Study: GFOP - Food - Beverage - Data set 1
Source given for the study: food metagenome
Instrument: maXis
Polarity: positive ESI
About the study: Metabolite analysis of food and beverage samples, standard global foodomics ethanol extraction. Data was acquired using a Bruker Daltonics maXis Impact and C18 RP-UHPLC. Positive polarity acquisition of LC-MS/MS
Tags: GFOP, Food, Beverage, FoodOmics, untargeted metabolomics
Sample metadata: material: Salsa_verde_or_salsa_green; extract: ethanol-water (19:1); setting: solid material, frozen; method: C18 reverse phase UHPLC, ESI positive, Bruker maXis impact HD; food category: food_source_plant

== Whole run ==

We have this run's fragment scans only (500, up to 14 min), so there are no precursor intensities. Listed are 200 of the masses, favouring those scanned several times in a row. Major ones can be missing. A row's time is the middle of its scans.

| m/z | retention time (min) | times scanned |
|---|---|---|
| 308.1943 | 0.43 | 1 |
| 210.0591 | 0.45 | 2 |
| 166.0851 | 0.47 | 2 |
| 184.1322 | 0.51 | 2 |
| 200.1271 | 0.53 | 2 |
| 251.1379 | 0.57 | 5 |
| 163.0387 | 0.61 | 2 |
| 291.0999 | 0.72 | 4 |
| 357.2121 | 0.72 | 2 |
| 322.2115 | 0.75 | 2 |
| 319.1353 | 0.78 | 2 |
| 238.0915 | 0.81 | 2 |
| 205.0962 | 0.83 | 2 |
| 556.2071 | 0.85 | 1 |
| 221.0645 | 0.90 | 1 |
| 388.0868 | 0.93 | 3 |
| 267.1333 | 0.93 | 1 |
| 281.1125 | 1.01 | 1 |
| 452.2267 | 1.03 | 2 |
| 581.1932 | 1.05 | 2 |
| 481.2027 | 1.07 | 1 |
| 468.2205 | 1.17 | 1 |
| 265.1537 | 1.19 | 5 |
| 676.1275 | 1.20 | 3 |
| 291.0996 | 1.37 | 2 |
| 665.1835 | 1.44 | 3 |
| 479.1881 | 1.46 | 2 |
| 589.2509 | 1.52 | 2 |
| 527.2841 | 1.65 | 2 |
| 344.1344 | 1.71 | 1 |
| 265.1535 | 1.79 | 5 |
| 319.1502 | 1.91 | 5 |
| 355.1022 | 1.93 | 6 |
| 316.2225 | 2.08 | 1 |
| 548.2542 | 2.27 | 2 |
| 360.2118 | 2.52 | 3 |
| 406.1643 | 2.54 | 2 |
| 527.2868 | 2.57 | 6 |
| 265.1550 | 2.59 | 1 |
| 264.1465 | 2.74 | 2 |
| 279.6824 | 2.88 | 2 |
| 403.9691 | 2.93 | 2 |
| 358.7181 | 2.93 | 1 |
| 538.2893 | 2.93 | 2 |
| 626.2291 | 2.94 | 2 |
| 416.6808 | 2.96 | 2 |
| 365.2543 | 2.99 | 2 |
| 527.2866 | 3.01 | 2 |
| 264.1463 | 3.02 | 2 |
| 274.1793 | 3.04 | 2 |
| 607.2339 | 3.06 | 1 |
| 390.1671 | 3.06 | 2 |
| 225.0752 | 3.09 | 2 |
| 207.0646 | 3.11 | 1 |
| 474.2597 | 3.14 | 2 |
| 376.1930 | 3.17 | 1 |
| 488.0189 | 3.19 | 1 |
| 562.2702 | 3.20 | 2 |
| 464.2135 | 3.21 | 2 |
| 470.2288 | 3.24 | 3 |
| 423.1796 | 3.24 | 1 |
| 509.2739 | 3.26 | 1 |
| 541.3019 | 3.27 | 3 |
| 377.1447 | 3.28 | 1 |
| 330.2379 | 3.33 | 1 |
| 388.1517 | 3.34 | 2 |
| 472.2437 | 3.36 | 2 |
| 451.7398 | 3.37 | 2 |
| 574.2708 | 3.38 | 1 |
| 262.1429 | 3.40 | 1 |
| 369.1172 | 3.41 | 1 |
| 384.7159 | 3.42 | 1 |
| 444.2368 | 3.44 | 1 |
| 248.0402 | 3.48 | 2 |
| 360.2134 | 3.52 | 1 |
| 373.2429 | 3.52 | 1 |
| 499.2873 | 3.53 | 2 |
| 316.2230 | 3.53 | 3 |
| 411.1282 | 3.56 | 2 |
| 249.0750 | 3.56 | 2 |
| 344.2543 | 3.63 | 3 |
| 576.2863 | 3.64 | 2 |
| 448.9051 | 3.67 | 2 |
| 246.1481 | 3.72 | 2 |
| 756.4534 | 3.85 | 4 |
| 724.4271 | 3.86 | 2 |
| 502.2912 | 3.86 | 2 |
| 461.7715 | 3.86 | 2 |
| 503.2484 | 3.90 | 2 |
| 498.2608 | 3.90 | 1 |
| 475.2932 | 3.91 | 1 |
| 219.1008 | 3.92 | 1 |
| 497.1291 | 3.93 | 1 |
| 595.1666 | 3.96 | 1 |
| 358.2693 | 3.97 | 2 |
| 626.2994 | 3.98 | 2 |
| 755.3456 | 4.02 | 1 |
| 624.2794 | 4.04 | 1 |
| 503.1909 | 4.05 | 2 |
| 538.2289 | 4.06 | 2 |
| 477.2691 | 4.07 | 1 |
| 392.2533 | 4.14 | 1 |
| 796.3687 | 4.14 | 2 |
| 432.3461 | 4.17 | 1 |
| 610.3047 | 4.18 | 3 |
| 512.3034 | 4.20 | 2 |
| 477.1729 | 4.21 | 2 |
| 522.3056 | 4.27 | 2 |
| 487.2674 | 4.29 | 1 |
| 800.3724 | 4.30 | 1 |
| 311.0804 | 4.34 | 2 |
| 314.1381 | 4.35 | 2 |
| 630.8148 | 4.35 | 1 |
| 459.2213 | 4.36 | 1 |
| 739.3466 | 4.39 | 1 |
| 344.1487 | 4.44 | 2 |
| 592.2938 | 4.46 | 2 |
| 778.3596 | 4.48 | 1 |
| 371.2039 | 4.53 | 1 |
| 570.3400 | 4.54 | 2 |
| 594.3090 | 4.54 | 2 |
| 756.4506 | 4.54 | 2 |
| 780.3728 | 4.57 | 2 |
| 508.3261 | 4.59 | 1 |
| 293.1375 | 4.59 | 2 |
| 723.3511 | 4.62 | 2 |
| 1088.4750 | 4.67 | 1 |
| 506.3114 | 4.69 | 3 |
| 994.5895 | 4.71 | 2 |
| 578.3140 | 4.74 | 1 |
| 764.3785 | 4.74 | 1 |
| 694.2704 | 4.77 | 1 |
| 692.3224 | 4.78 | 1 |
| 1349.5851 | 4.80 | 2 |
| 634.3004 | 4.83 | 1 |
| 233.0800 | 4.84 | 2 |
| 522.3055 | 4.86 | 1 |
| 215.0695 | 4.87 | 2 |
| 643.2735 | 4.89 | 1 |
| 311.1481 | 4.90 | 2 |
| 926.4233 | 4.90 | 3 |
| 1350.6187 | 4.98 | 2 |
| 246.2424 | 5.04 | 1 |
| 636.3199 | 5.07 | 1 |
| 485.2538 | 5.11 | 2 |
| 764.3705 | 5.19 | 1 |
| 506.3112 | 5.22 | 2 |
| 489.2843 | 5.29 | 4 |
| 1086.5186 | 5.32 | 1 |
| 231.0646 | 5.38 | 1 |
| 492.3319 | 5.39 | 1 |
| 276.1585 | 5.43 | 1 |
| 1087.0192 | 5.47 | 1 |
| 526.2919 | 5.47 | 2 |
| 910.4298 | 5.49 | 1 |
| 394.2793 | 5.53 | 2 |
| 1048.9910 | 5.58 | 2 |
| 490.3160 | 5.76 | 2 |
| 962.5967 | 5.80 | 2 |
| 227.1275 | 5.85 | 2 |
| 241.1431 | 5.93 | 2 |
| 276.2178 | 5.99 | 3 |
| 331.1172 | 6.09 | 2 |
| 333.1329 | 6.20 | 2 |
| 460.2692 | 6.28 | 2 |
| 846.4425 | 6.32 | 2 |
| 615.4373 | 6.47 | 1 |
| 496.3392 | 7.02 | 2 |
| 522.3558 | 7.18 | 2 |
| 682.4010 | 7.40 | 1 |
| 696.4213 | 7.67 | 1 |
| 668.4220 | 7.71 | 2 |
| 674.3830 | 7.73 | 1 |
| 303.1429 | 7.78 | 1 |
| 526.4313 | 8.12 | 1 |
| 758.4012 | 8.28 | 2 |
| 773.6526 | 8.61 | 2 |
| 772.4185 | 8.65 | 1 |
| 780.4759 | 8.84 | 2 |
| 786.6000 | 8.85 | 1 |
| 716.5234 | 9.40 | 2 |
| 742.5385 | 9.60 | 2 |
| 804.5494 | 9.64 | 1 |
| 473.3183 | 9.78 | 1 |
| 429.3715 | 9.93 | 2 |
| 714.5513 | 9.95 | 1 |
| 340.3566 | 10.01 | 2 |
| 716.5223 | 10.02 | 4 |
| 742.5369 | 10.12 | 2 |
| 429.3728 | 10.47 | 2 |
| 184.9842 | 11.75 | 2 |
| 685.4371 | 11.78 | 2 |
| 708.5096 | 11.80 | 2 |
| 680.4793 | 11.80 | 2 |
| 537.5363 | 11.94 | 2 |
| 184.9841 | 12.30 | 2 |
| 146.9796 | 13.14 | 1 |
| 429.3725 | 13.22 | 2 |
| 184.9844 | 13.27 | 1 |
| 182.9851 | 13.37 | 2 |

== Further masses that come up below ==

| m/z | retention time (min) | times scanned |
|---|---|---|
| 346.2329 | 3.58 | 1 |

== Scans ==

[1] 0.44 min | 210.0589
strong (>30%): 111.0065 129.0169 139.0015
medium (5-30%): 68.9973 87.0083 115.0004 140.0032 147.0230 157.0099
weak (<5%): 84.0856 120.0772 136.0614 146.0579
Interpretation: [M+NH4]+ of C6H8O7, probably Citric acid, O=C(O)CC(O)(CC(=O)O)C(=O)O. Class: Carboxylic acids and derivatives.
Assigned peaks: 129.0169 C5H5O4+ | 111.0065 C5H3O3+ | 87.0083 C3H3O3+ | 68.9973 C3HO2+
Possible structures for C6H8O7 [M+NH4]+ (probability): 81% Citric acid, O=C(O)CC(O)(CC(=O)O)C(=O)O | 19% none of these

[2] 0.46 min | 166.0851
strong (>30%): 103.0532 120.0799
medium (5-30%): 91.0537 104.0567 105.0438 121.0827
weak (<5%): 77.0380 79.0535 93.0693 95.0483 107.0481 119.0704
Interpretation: [M+H]+, C9H11NO2, NC(Cc1ccccc1)C(=O)O, Phenylalanine [level 2].
Assigned peaks: 120.0799 C8H10N+ phenylalanine immonium | 103.0532 C8H7+ loss of CH5NO2 | 95.0483 C6H7O+ loss of C3H5NO | 93.0693 C7H9+ (*Cc1ccccc1) | 91.0537 C7H7+ benzyl/tropylium | 79.0535 C6H7+ (*c1ccccc1)

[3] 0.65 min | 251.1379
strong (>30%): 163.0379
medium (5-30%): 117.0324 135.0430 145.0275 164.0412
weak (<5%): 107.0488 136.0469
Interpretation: [M+H]+ of C13H18N2O3, probably Caffeoyl putrescin, NCCCCNC(=O)C=Cc1ccc(O)c(O)c1.
Assigned peaks: 163.0379 C9H7O3+ caffeoyl acylium | 135.0430 C8H7O2+ (*C=Cc1ccc(O)c(O)c1) | 117.0324 C8H5O+
Possible structures for C13H18N2O3 [M+H]+ (probability): 88% Caffeoyl putrescin, NCCCCNC(=O)C=Cc1ccc(O)c(O)c1 | 12% none of these

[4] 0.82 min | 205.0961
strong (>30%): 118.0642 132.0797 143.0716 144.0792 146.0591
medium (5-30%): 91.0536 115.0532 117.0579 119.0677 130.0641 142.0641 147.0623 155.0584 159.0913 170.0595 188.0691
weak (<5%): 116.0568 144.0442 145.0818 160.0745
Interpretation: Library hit: Tryptophan; C11H12N2O2; [M+H]+; NC(Cc1c[nH]c2ccccc12)C(=O)O.
Assigned peaks: 188.0691 C11H10NO2+ loss of NH3 | 170.0595 C11H8NO+ loss of H2O + NH3 | 159.0913 C10H11N2+ tryptophan immonium | 146.0591 C9H8NO+ loss of C2H5NO | 144.0792 C10H10N+ loss of CH3NO2 | 143.0716 C10H9N+• | 142.0641 C10H8N+ loss of CH5NO2 | 132.0797 C9H10N+ (*Cc1c[nH]c2ccccc12) | 130.0641 C9H8N+ indolylmethyl (quinolinium) | 118.0642 C8H8N+ (*c1c[nH]c2ccccc12) | 115.0532 C9H7+ loss of C2H6N2O2 | 91.0536 C7H7+

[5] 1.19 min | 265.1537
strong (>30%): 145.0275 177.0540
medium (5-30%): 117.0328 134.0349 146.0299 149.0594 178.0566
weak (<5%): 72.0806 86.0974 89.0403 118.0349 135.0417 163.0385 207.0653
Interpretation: [M+H]+, C14H20N2O3, COc1cc(C=CC(=O)NCCCCN)ccc1O, Feruloylputrescine [level 2].
Assigned peaks: 177.0540 C10H9O3+ feruloyl acylium | 163.0385 C9H7O3+ caffeoyl acylium | 149.0594 C9H9O2+ (*C=Cc1ccc(O)c(OC)c1) | 145.0275 C9H5O2+ | 117.0328 C8H5O+ | 72.0806 C4H10N+ (*CCCCN)

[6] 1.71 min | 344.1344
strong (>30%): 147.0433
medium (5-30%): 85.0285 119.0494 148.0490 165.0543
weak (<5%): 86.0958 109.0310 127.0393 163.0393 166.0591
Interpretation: Tentatively Coumaroyl Hexoside, O=C(C=Cc1ccc(O)cc1)OC1OC(CO)C(O)C(O)C1O or a related isomer (C15H18O8, [M+NH4]+).
Assigned peaks: 165.0543 C9H9O3+ | 147.0433 C9H7O2+ | 119.0494 C8H7O+ | 85.0285 C4H5O2+

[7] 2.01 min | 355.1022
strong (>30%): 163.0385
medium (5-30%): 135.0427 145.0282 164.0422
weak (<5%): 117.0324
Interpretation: Chlorogenic Acid, C16H18O9, [M+H]+, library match (level 2). SMILES O=C(C=Cc1ccc(O)c(O)c1)OC1CC(O)(C(=O)O)CC(O)C1O Alternative with the same formula: Cryptochlorogenic acid (O=C(C=Cc1ccc(O)c(O)c1)OC1C(O)CC(O)(C(=O)O)CC1O).
Assigned peaks: 163.0385 C9H7O3+ | 145.0282 C9H5O2+ | 135.0427 C8H7O2+ | 117.0324 C8H5O+

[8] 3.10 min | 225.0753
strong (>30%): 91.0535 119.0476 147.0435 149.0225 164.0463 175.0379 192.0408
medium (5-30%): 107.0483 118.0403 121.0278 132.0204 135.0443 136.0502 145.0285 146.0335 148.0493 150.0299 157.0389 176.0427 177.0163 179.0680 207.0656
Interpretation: [M+H]+ of C11H12O5. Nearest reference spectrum Sinapic acid, COc1cc(C=CC(=O)O)cc(OC)c1O; the fit is partial, so an isomer is as likely.
Assigned peaks: 192.0408 C10H8O4+• | 177.0163 C9H5O4+ | 175.0379 C10H7O3+ | 164.0463 C9H8O3+• | 149.0225 C8H5O3+ loss of C3H8O2 | 147.0435 C9H7O2+ loss of C2H6O3 | 145.0285 C9H5O2+ | 135.0443 C8H7O2+ loss of C3H6O3 | 121.0278 C7H5O2+ | 119.0476 C8H7O+ | 118.0403 C8H6O+• | 107.0483 C7H7O+ | 91.0535 C7H7+

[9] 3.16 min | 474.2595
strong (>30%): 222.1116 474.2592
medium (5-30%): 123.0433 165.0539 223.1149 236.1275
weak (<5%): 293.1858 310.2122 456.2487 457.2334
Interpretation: [M+H]+ of C25H35N3O6, probably Di-dihydrocaffeoyl spermidine, O=C(CCc1ccc(O)c(O)c1)NCCCCNCCCNC(=O)CCc1ccc(O)c(O)c1.
Assigned peaks: 474.2592 C25H36N3O6+ precursor | 293.1858 C16H25N2O3+ | 236.1275 C13H18NO3+ (*CCCCNC(=O)CCc1ccc(O)c(O)c1) | 222.1116 C12H16NO3+ (*CCCNC(=O)CCc1ccc(O)c(O)c1) | 165.0539 C9H9O3+ (*C(=O)CCc1ccc(O)c(O)c1) | 123.0433 C7H7O2+ (*Cc1ccc(O)c(O)c1)
Possible structures for C25H35N3O6 [M+H]+ (probability): 80% Di-dihydrocaffeoyl spermidine, O=C(CCc1ccc(O)c(O)c1)NCCCCNCCCNC(=O)CCc1ccc(O)c(O)c1 | 6% NCCCCN(CCCNC(=O)CCc1ccc(O)c(O)c1)C(=O)CCc1ccc(O)c(O)c1 | 3% NCCCNCCCCN(C(=O)CCc1ccc(O)c(O)c1)C(=O)CCc1ccc(O)c(O)c1 | 3% NCCCN(CCCCNC(=O)CCc1ccc(O)c(O)c1)C(=O)CCc1ccc(O)c(O)c1 | 8% none of these

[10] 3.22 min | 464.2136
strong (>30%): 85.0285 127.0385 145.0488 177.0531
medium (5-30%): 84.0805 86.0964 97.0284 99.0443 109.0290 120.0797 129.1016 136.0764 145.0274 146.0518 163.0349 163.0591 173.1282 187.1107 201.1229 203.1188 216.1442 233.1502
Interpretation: Tentatively OCC1OC(OCC2OC(OCCc3ccccc3)C(O)C(O)C2O)C(O)C(O)C1O or a related isomer (C20H30O11, [M+NH4]+). A better scan would help confirm this.
Assigned peaks: 187.1107 C13H15O+ | 177.0531 C10H9O3+ | 163.0591 C6H11O5+ | 145.0488 C6H9O4+ | 145.0274 C9H5O2+ | 127.0385 C6H7O3+ | 99.0443 C5H7O2+ | 97.0284 C5H5O2+ | 85.0285 C4H5O2+
Possible structures for C20H30O11 [M+NH4]+ (probability): 21% OCC1OC(OCC2OC(OCCc3ccccc3)C(O)C(O)C2O)C(O)C(O)C1O | 4% Phenethyl sophoroside, OCC1OC(OC2C(OCCc3ccccc3)OC(CO)C(O)C2O)C(O)C(O)C1O | 75% none of these

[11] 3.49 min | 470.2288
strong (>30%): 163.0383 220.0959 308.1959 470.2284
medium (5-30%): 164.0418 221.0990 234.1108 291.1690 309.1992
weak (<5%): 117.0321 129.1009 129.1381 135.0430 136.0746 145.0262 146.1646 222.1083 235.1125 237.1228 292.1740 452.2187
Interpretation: [M+H]+, C25H31N3O6, O=C(C=Cc1ccc(O)c(O)c1)NCCCCNCCCNC(=O)C=Cc1ccc(O)c(O)c1, Di-caffeoyl-spermidine [level 2].
Assigned peaks: 470.2284 C25H32N3O6+ precursor | 308.1959 C16H26N3O3+ | 291.1690 C16H23N2O3+ | 234.1108 C13H16NO3+ (*CCCCNC(=O)C=Cc1ccc(O)c(O)c1) | 220.0959 C12H14NO3+ (*CCCNC(=O)C=Cc1ccc(O)c(O)c1) | 163.0383 C9H7O3+ caffeoyl acylium | 146.1646 C7H20N3+ | 129.1381 C7H17N2+

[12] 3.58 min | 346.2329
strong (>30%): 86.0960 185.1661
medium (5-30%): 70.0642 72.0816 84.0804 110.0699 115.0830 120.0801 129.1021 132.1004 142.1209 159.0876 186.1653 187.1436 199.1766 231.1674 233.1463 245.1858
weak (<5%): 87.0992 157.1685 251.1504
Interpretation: Tentatively Thr-Leu-Ile, CCC(C)C(NC(=O)C(CC(C)C)NC(=O)C(N)C(C)O)C(=O)O or a related isomer (C16H31N3O5, [M+H]+).
Assigned peaks: 245.1858 C12H25N2O3+ | 187.1436 C9H19N2O2+ | 157.1685 C9H21N2+ | 142.1209 C8H16NO+ | 132.1004 C6H14NO2+ | 129.1021 C6H13N2O+ | 120.0801 C8H10N+ | 110.0699 C5H8N3+ | 86.0960 C5H12N+ | 84.0804 C5H10N+ | 70.0642 C4H8N+

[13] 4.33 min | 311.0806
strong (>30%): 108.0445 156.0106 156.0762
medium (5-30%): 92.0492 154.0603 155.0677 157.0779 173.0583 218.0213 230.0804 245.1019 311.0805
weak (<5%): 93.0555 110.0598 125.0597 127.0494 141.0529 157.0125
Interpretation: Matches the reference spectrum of Sulfadimethoxine. Formula C12H14N4O4S, ion [M+H]+, structure COc1cc(NS(=O)(=O)c2ccc(N)cc2)nc(OC)n1. Ambiguous: Sulfadoxine (COc1ncnc(NS(=O)(=O)c2ccc(N)cc2)c1OC) fits too.
Assigned peaks: 311.0805 C12H15N4O4S+ precursor | 245.1019 C12H13N4O2+ loss of H2O2S | 218.0213 C6H8N3O4S+ loss of C6H7N | 156.0762 C6H10N3O2+ | 156.0106 C6H6NO2S+ | 154.0603 C6H8N3O2+ | 127.0494 C5H7N2O2+ | 125.0597 C7H9O2+ | 110.0598 C6H8NO+ | 108.0445 C6H6NO+ | 92.0492 C6H6N+

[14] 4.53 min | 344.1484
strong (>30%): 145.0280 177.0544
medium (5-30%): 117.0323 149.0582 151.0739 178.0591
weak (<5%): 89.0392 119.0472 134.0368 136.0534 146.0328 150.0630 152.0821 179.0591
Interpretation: Level 2: n-feruloyl-3-methoxytyramine | C19H21NO5 | [M+H]+ | O(C)c1cc(C=CC(O)=NCCc2ccc(O)c(OC)c2)ccc1O.
Assigned peaks: 177.0544 C10H9O3+ | 151.0739 C9H11O2+ | 149.0582 C9H9O2+ | 145.0280 C9H5O2+ | 117.0323 C8H5O+

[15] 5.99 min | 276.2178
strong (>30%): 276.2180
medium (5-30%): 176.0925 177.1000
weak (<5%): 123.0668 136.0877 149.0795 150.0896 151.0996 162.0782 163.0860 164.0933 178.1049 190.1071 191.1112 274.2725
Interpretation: [M+H]+ of Ametoctradin (C15H25N5); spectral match. C(CCC)CCCCc1c(CC)nc2ncnn2c1N.
Assigned peaks: 276.2180 C15H26N5+ precursor | 190.1071 C9H12N5+ (*CCc1c(CC)nc2ncnn2c1N) | 177.1000 C8H11N5+• | 176.0925 C8H10N5+ (*Cc1c(CC)nc2ncnn2c1N) | 164.0933 C7H10N5+ (*c1c(CC)nc2ncnn2c1N) | 150.0896 C7H10N4+• | 123.0668 C5H7N4+

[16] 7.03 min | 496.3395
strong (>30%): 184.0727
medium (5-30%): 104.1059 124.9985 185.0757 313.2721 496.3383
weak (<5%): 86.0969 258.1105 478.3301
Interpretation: Level 3: LPC 16:0 | C24H50NO7P | [M+H]+.
Assigned peaks: 496.3383 C24H51NO7P+ precursor | 313.2721 C19H37O3+ | 184.0727 C5H15NO4P+ | 124.9985 C2H6O4P+ | 104.1059 C5H14NO+ | 86.0969 C5H12N+

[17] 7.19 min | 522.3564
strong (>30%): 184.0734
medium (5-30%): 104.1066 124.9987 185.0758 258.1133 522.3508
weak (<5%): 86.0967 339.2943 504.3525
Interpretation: Level 3: LPC 18:1 | C26H52NO7P | [M+H]+.
Assigned peaks: 522.3508 C26H53NO7P+ precursor | 184.0734 C5H15NO4P+ | 124.9987 C2H6O4P+ | 104.1066 C5H14NO+ | 86.0967 C5H12N+

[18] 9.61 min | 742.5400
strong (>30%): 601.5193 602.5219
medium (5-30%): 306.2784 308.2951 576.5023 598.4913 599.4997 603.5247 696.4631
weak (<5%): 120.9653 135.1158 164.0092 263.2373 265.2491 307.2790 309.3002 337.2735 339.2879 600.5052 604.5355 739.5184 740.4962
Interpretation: phosphatidylethanolamine; PE 36:3; C41H76NO8P; [M+H]+.
Assigned peaks: 601.5193 C39H69O4+ | 600.5052 C35H71NO4P+ | 599.4997 C39H67O4+ | 598.4913 C35H69NO4P+ | 339.2879 C21H39O3+ | 337.2735 C21H37O3+ | 308.2951 C20H38NO+ | 306.2784 C20H36NO+ | 263.2373 C18H31O+ | 164.0092 C4H7NO4P+

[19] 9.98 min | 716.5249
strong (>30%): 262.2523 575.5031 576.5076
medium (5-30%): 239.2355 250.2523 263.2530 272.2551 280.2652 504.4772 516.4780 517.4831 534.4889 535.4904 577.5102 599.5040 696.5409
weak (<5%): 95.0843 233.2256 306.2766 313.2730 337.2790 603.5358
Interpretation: Fragments are those of a phosphatidylethanolamine. Mass fits PE 34:2, C39H74NO8P, as [M+H]+.
Assigned peaks: 575.5031 C37H67O4+ | 504.4772 C33H62NO2+ | 313.2730 C19H37O3+ | 306.2766 C20H36NO+ | 262.2523 C18H32N+ | 250.2523 C17H32N+ | 239.2355 C16H31O+ | 233.2256 C17H29+ | 95.0843 C7H11+

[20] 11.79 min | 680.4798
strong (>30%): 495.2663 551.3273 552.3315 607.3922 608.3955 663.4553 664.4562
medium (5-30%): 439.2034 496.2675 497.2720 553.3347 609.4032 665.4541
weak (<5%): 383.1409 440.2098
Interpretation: [M+NH4]+ of C42H63O4P, probably Tris(2,4-di-tert-butylphenyl)phosphate, CC(C)(C)c1ccc(OP(=O)(Oc2ccc(C(C)(C)C)cc2C(C)(C)C)Oc2ccc(C(C)(C)C)cc2C(C)(C)C)c(C(C)(C)C)c1.
Assigned peaks: 664.4562 C42H65O4P+• | 609.4032 C38H58O4P+ loss of C4H9N | 608.3955 C38H57O4P+• | 551.3273 C34H48O4P+ | 495.2663 C30H40O4P+ | 439.2034 C26H32O4P+
Possible structures for C42H63O4P [M+NH4]+ (probability): 80% Tris(2,4-di-tert-butylphenyl)phosphate, CC(C)(C)c1ccc(OP(=O)(Oc2ccc(C(C)(C)C)cc2C(C)(C)C)Oc2ccc(C(C)(C)C)cc2C(C)(C)C)c(C(C)(C)C)c1 | 20% none of these

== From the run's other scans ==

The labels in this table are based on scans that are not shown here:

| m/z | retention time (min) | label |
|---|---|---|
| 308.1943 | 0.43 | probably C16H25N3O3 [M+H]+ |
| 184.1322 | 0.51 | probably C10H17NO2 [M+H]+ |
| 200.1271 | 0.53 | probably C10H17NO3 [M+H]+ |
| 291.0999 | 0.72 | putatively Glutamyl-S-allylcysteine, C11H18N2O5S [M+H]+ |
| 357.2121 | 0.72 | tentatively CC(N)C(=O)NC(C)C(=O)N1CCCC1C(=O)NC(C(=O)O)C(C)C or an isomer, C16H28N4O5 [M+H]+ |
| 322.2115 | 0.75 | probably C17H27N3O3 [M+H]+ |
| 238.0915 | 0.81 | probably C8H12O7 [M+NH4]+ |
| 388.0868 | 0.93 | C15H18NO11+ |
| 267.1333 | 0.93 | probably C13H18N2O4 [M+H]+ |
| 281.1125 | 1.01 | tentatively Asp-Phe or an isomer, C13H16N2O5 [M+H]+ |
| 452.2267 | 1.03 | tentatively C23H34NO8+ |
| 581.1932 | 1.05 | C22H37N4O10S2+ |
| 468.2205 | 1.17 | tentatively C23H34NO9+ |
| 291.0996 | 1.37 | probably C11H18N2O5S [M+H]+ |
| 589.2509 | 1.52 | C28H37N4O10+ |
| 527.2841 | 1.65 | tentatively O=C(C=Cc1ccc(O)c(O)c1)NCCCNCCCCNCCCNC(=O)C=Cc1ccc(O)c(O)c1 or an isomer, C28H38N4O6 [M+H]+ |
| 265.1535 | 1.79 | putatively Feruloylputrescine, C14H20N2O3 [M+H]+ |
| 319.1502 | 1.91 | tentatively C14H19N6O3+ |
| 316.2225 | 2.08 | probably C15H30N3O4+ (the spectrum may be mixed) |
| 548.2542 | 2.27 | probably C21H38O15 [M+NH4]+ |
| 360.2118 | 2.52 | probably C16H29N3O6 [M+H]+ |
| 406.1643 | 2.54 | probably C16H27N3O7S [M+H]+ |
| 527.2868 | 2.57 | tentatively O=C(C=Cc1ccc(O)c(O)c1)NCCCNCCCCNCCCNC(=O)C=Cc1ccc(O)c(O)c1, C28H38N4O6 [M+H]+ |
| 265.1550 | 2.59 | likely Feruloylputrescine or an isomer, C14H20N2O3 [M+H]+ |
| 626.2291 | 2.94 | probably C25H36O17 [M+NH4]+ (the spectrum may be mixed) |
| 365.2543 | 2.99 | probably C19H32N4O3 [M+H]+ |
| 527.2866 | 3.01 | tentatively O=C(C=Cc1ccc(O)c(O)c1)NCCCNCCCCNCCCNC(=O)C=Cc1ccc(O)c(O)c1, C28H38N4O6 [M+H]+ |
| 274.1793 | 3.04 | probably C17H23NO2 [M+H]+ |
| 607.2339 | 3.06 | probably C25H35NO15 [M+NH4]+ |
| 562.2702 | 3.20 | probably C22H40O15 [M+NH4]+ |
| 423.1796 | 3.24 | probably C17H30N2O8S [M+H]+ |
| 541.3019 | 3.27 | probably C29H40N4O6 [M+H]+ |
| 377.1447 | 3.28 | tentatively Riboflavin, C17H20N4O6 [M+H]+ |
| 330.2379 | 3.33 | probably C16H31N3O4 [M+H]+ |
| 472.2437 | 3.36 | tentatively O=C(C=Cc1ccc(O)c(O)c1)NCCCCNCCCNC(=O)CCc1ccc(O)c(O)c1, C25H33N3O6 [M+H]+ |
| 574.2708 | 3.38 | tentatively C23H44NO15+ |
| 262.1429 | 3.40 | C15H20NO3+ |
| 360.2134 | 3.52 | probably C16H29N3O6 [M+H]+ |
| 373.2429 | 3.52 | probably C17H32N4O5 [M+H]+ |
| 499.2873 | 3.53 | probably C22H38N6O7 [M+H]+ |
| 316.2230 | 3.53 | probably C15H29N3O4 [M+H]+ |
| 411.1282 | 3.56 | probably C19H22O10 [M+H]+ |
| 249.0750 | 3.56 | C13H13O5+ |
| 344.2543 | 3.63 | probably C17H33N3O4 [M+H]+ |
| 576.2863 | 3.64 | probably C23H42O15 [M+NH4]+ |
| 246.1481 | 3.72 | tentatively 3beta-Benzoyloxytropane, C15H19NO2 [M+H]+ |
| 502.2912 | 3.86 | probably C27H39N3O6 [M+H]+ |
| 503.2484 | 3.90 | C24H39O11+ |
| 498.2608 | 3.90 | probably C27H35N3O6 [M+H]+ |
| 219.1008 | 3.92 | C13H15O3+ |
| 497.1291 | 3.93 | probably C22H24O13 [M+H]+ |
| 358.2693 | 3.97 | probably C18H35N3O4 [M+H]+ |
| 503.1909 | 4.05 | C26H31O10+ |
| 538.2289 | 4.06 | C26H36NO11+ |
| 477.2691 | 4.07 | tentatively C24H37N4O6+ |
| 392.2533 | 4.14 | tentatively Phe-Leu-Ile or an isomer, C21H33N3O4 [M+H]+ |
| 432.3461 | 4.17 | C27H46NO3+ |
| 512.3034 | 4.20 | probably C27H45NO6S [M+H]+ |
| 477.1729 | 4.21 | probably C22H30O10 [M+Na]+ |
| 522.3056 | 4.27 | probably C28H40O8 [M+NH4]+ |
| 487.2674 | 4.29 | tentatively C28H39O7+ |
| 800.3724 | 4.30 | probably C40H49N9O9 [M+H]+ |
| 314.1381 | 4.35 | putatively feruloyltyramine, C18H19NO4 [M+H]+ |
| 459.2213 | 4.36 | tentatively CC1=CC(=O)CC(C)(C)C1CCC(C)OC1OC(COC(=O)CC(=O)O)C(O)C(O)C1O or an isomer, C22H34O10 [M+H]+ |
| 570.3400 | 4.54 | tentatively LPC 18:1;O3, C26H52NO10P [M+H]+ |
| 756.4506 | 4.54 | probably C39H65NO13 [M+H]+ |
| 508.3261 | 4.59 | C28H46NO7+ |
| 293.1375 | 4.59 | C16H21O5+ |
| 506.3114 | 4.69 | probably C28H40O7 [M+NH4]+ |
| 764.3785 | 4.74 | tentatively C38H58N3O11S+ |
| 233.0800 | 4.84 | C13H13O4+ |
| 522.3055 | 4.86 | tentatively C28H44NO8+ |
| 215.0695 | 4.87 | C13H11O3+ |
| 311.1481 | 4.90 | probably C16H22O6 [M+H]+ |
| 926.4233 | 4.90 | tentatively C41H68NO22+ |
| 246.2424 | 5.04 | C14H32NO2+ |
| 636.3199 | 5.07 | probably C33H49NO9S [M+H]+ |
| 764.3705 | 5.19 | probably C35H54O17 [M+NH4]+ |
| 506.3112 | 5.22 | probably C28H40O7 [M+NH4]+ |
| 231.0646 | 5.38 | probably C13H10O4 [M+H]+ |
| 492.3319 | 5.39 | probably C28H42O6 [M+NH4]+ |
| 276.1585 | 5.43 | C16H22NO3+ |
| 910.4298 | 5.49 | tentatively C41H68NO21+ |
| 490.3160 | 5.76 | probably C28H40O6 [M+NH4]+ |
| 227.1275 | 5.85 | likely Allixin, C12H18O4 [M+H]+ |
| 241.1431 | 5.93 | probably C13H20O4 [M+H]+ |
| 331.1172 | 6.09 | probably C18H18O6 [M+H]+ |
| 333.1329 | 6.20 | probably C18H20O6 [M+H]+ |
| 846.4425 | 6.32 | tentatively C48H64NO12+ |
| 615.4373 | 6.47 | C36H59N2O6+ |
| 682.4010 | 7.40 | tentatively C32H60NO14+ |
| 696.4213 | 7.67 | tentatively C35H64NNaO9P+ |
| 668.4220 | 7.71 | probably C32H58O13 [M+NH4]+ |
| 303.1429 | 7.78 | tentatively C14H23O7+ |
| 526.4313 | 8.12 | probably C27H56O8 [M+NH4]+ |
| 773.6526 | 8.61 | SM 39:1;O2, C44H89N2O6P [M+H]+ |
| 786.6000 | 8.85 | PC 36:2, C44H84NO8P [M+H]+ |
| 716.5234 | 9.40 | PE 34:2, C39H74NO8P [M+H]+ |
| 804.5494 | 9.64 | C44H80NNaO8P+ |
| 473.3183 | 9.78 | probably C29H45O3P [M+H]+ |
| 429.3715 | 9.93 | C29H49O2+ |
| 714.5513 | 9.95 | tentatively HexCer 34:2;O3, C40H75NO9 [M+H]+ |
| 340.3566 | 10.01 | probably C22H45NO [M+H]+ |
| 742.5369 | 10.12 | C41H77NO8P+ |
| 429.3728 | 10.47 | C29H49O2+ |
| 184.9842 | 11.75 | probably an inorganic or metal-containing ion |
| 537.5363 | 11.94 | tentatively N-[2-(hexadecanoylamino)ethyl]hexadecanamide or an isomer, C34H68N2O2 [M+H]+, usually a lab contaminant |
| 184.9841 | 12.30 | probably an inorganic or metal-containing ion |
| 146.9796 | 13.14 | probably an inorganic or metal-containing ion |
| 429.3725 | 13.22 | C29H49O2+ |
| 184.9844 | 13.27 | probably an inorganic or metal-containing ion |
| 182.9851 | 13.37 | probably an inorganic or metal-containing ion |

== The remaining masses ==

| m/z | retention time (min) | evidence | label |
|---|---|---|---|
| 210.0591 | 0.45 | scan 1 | likely Citric acid, C6H8O7 [M+NH4]+ |
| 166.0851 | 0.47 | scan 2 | putatively Phenylalanine, C9H11NO2 [M+H]+ |
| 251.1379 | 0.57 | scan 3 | likely Caffeoyl putrescin, C13H18N2O3 [M+H]+ |
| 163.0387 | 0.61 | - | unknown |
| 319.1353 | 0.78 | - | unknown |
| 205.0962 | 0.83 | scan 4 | putatively Tryptophan, C11H12N2O2 [M+H]+ |
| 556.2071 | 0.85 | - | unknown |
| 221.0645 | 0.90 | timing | probably [M+H]+ of the molecule that gives 238.0915 (C8H12O7) |
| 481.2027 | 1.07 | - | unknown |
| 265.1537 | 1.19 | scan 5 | putatively Feruloylputrescine, C14H20N2O3 [M+H]+ |
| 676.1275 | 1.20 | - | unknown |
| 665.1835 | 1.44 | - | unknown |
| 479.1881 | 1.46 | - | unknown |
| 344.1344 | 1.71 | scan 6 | tentatively Coumaroyl Hexoside or an isomer, C15H18O8 [M+NH4]+ |
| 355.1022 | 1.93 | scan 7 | putatively Chlorogenic Acid or an isomer, C16H18O9 [M+H]+ |
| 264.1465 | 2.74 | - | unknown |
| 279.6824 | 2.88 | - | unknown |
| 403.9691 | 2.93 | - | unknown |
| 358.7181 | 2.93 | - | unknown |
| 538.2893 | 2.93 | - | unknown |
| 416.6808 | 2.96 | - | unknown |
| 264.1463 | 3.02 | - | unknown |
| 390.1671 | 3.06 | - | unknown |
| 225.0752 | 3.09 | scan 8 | tentatively Sinapic acid or an isomer, C11H12O5 [M+H]+ |
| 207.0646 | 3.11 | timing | probably [M+H-H2O]+ of the molecule that gives 225.0752 (tentatively Sinapic acid or an isomer) |
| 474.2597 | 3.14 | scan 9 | likely Di-dihydrocaffeoyl spermidine, C25H35N3O6 [M+H]+ |
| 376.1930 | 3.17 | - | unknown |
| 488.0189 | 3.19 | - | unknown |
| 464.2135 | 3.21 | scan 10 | tentatively OCC1OC(OCC2OC(OCCc3ccccc3)C(O)C(O)C2O)C(O)C(O)C1O or an isomer, C20H30O11 [M+NH4]+ |
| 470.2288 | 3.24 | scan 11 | putatively Di-caffeoyl-spermidine, C25H31N3O6 [M+H]+ |
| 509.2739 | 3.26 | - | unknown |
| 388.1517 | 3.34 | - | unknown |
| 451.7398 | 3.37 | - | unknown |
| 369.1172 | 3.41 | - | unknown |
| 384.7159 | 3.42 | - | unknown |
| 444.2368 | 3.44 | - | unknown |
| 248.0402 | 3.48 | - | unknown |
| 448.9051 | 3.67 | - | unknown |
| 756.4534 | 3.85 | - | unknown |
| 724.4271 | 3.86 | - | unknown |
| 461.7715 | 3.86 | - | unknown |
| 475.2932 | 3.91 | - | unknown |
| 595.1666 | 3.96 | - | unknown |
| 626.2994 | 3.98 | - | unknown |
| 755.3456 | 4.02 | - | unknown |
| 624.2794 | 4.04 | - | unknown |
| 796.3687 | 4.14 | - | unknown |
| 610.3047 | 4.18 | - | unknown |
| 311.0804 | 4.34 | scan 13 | putatively Sulfadimethoxine or an isomer, C12H14N4O4S [M+H]+, often an added standard |
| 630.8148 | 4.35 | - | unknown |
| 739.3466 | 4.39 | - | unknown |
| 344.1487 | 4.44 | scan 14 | putatively n-feruloyl-3-methoxytyramine, C19H21NO5 [M+H]+ |
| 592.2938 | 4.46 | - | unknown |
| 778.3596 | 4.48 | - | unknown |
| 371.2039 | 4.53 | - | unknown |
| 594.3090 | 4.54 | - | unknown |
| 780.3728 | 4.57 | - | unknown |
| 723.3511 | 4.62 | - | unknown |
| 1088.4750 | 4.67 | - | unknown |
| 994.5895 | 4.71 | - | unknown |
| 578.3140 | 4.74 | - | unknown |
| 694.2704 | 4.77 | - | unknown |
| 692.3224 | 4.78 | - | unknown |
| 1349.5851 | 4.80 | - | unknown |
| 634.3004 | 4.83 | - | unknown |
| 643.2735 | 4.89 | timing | probably [2M+Na]+ of the molecule that gives 311.1481 (C16H22O6) |
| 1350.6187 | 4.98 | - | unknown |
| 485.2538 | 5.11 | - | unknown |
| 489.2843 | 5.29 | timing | probably [M+H]+ of the molecule that gives 506.3112 (C28H40O7) |
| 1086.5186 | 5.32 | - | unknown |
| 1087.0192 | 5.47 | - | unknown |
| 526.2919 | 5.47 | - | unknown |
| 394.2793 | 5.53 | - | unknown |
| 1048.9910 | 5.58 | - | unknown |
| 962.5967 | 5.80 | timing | probably [2M+NH4]+ of the molecule that gives 490.3160 (C28H40O6) |
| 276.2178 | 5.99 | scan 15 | putatively Ametoctradin, C15H25N5 [M+H]+ |
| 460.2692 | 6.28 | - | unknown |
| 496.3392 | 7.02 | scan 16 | LPC 16:0, C24H50NO7P [M+H]+ |
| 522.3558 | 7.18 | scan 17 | LPC 18:1, C26H52NO7P [M+H]+ |
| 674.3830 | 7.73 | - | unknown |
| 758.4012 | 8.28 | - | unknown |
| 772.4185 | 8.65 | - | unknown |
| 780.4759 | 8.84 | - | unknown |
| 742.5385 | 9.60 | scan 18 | PE 36:3, C41H76NO8P [M+H]+ |
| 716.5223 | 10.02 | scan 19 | PE 34:2, C39H74NO8P [M+H]+ |
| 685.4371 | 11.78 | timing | probably [M+Na]+ of the molecule that gives 680.4793 (likely Tris(2,4-di-tert-butylphenyl)phosphate), usually a lab contaminant |
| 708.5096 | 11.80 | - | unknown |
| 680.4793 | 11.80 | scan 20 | likely Tris(2,4-di-tert-butylphenyl)phosphate, C42H63O4P [M+NH4]+, usually a lab contaminant |
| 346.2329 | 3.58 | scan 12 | tentatively Thr-Leu-Ile or an isomer, C16H31N3O5 [M+H]+ |

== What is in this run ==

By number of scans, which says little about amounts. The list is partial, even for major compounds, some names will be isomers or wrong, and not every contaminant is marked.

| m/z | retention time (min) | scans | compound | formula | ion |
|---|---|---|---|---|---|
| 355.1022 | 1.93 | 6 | putatively Chlorogenic Acid or an isomer | C16H18O9 | [M+H]+ |
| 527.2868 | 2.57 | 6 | tentatively O=C(C=Cc1ccc(O)c(O)c1)NCCCNCCCCNCCCNC(=O)C=Cc1ccc(O)c(O)c1 | C28H38N4O6 | [M+H]+ |
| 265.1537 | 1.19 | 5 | putatively Feruloylputrescine | C14H20N2O3 | [M+H]+ |
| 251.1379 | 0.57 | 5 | likely Caffeoyl putrescin | C13H18N2O3 | [M+H]+ |
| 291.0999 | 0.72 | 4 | putatively Glutamyl-S-allylcysteine | C11H18N2O5S | [M+H]+ |
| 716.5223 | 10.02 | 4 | PE 34:2 | C39H74NO8P | [M+H]+ |
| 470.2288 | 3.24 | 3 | putatively Di-caffeoyl-spermidine | C25H31N3O6 | [M+H]+ |
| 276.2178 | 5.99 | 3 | putatively Ametoctradin | C15H25N5 | [M+H]+ |
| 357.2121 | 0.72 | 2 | tentatively CC(N)C(=O)NC(C)C(=O)N1CCCC1C(=O)NC(C(=O)O)C(C)C or an isomer | C16H28N4O5 | [M+H]+ |
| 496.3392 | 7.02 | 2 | LPC 16:0 | C24H50NO7P | [M+H]+ |
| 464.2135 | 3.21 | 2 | tentatively OCC1OC(OCC2OC(OCCc3ccccc3)C(O)C(O)C2O)C(O)C(O)C1O or an isomer | C20H30O11 | [M+NH4]+ |
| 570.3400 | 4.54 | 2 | tentatively LPC 18:1;O3 | C26H52NO10P | [M+H]+ |
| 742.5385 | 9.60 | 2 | PE 36:3 | C41H76NO8P | [M+H]+ |
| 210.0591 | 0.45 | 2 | likely Citric acid | C6H8O7 | [M+NH4]+ |
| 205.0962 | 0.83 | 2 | putatively Tryptophan | C11H12N2O2 | [M+H]+ |
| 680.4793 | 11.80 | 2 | likely Tris(2,4-di-tert-butylphenyl)phosphate, usually a lab contaminant | C42H63O4P | [M+NH4]+ |
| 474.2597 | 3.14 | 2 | likely Di-dihydrocaffeoyl spermidine | C25H35N3O6 | [M+H]+ |
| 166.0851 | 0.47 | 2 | putatively Phenylalanine | C9H11NO2 | [M+H]+ |
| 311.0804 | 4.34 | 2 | putatively Sulfadimethoxine or an isomer, often an added standard | C12H14N4O4S | [M+H]+ |
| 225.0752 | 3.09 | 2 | tentatively Sinapic acid or an isomer | C11H12O5 | [M+H]+ |
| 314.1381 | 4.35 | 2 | putatively feruloyltyramine | C18H19NO4 | [M+H]+ |
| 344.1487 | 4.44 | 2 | putatively n-feruloyl-3-methoxytyramine | C19H21NO5 | [M+H]+ |
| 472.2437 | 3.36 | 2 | tentatively O=C(C=Cc1ccc(O)c(O)c1)NCCCCNCCCNC(=O)CCc1ccc(O)c(O)c1 | C25H33N3O6 | [M+H]+ |
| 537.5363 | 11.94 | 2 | tentatively N-[2-(hexadecanoylamino)ethyl]hexadecanamide or an isomer, usually a lab contaminant | C34H68N2O2 | [M+H]+ |
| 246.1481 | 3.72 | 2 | tentatively 3beta-Benzoyloxytropane | C15H19NO2 | [M+H]+ |
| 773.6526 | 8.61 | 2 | SM 39:1;O2 | C44H89N2O6P | [M+H]+ |
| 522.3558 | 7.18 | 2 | LPC 18:1 | C26H52NO7P | [M+H]+ |
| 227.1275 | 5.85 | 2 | likely Allixin | C12H18O4 | [M+H]+ |
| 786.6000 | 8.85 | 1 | PC 36:2 | C44H84NO8P | [M+H]+ |
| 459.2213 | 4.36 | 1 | tentatively CC1=CC(=O)CC(C)(C)C1CCC(C)OC1OC(COC(=O)CC(=O)O)C(O)C(O)C1O or an isomer | C22H34O10 | [M+H]+ |
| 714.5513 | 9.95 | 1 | tentatively HexCer 34:2;O3 | C40H75NO9 | [M+H]+ |
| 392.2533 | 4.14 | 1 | tentatively Phe-Leu-Ile or an isomer | C21H33N3O4 | [M+H]+ |
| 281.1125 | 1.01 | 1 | tentatively Asp-Phe or an isomer | C13H16N2O5 | [M+H]+ |
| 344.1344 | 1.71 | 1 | tentatively Coumaroyl Hexoside or an isomer | C15H18O8 | [M+NH4]+ |
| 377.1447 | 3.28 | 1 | tentatively Riboflavin | C17H20N4O6 | [M+H]+ |
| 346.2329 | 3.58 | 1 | tentatively Thr-Leu-Ile or an isomer | C16H31N3O5 | [M+H]+ |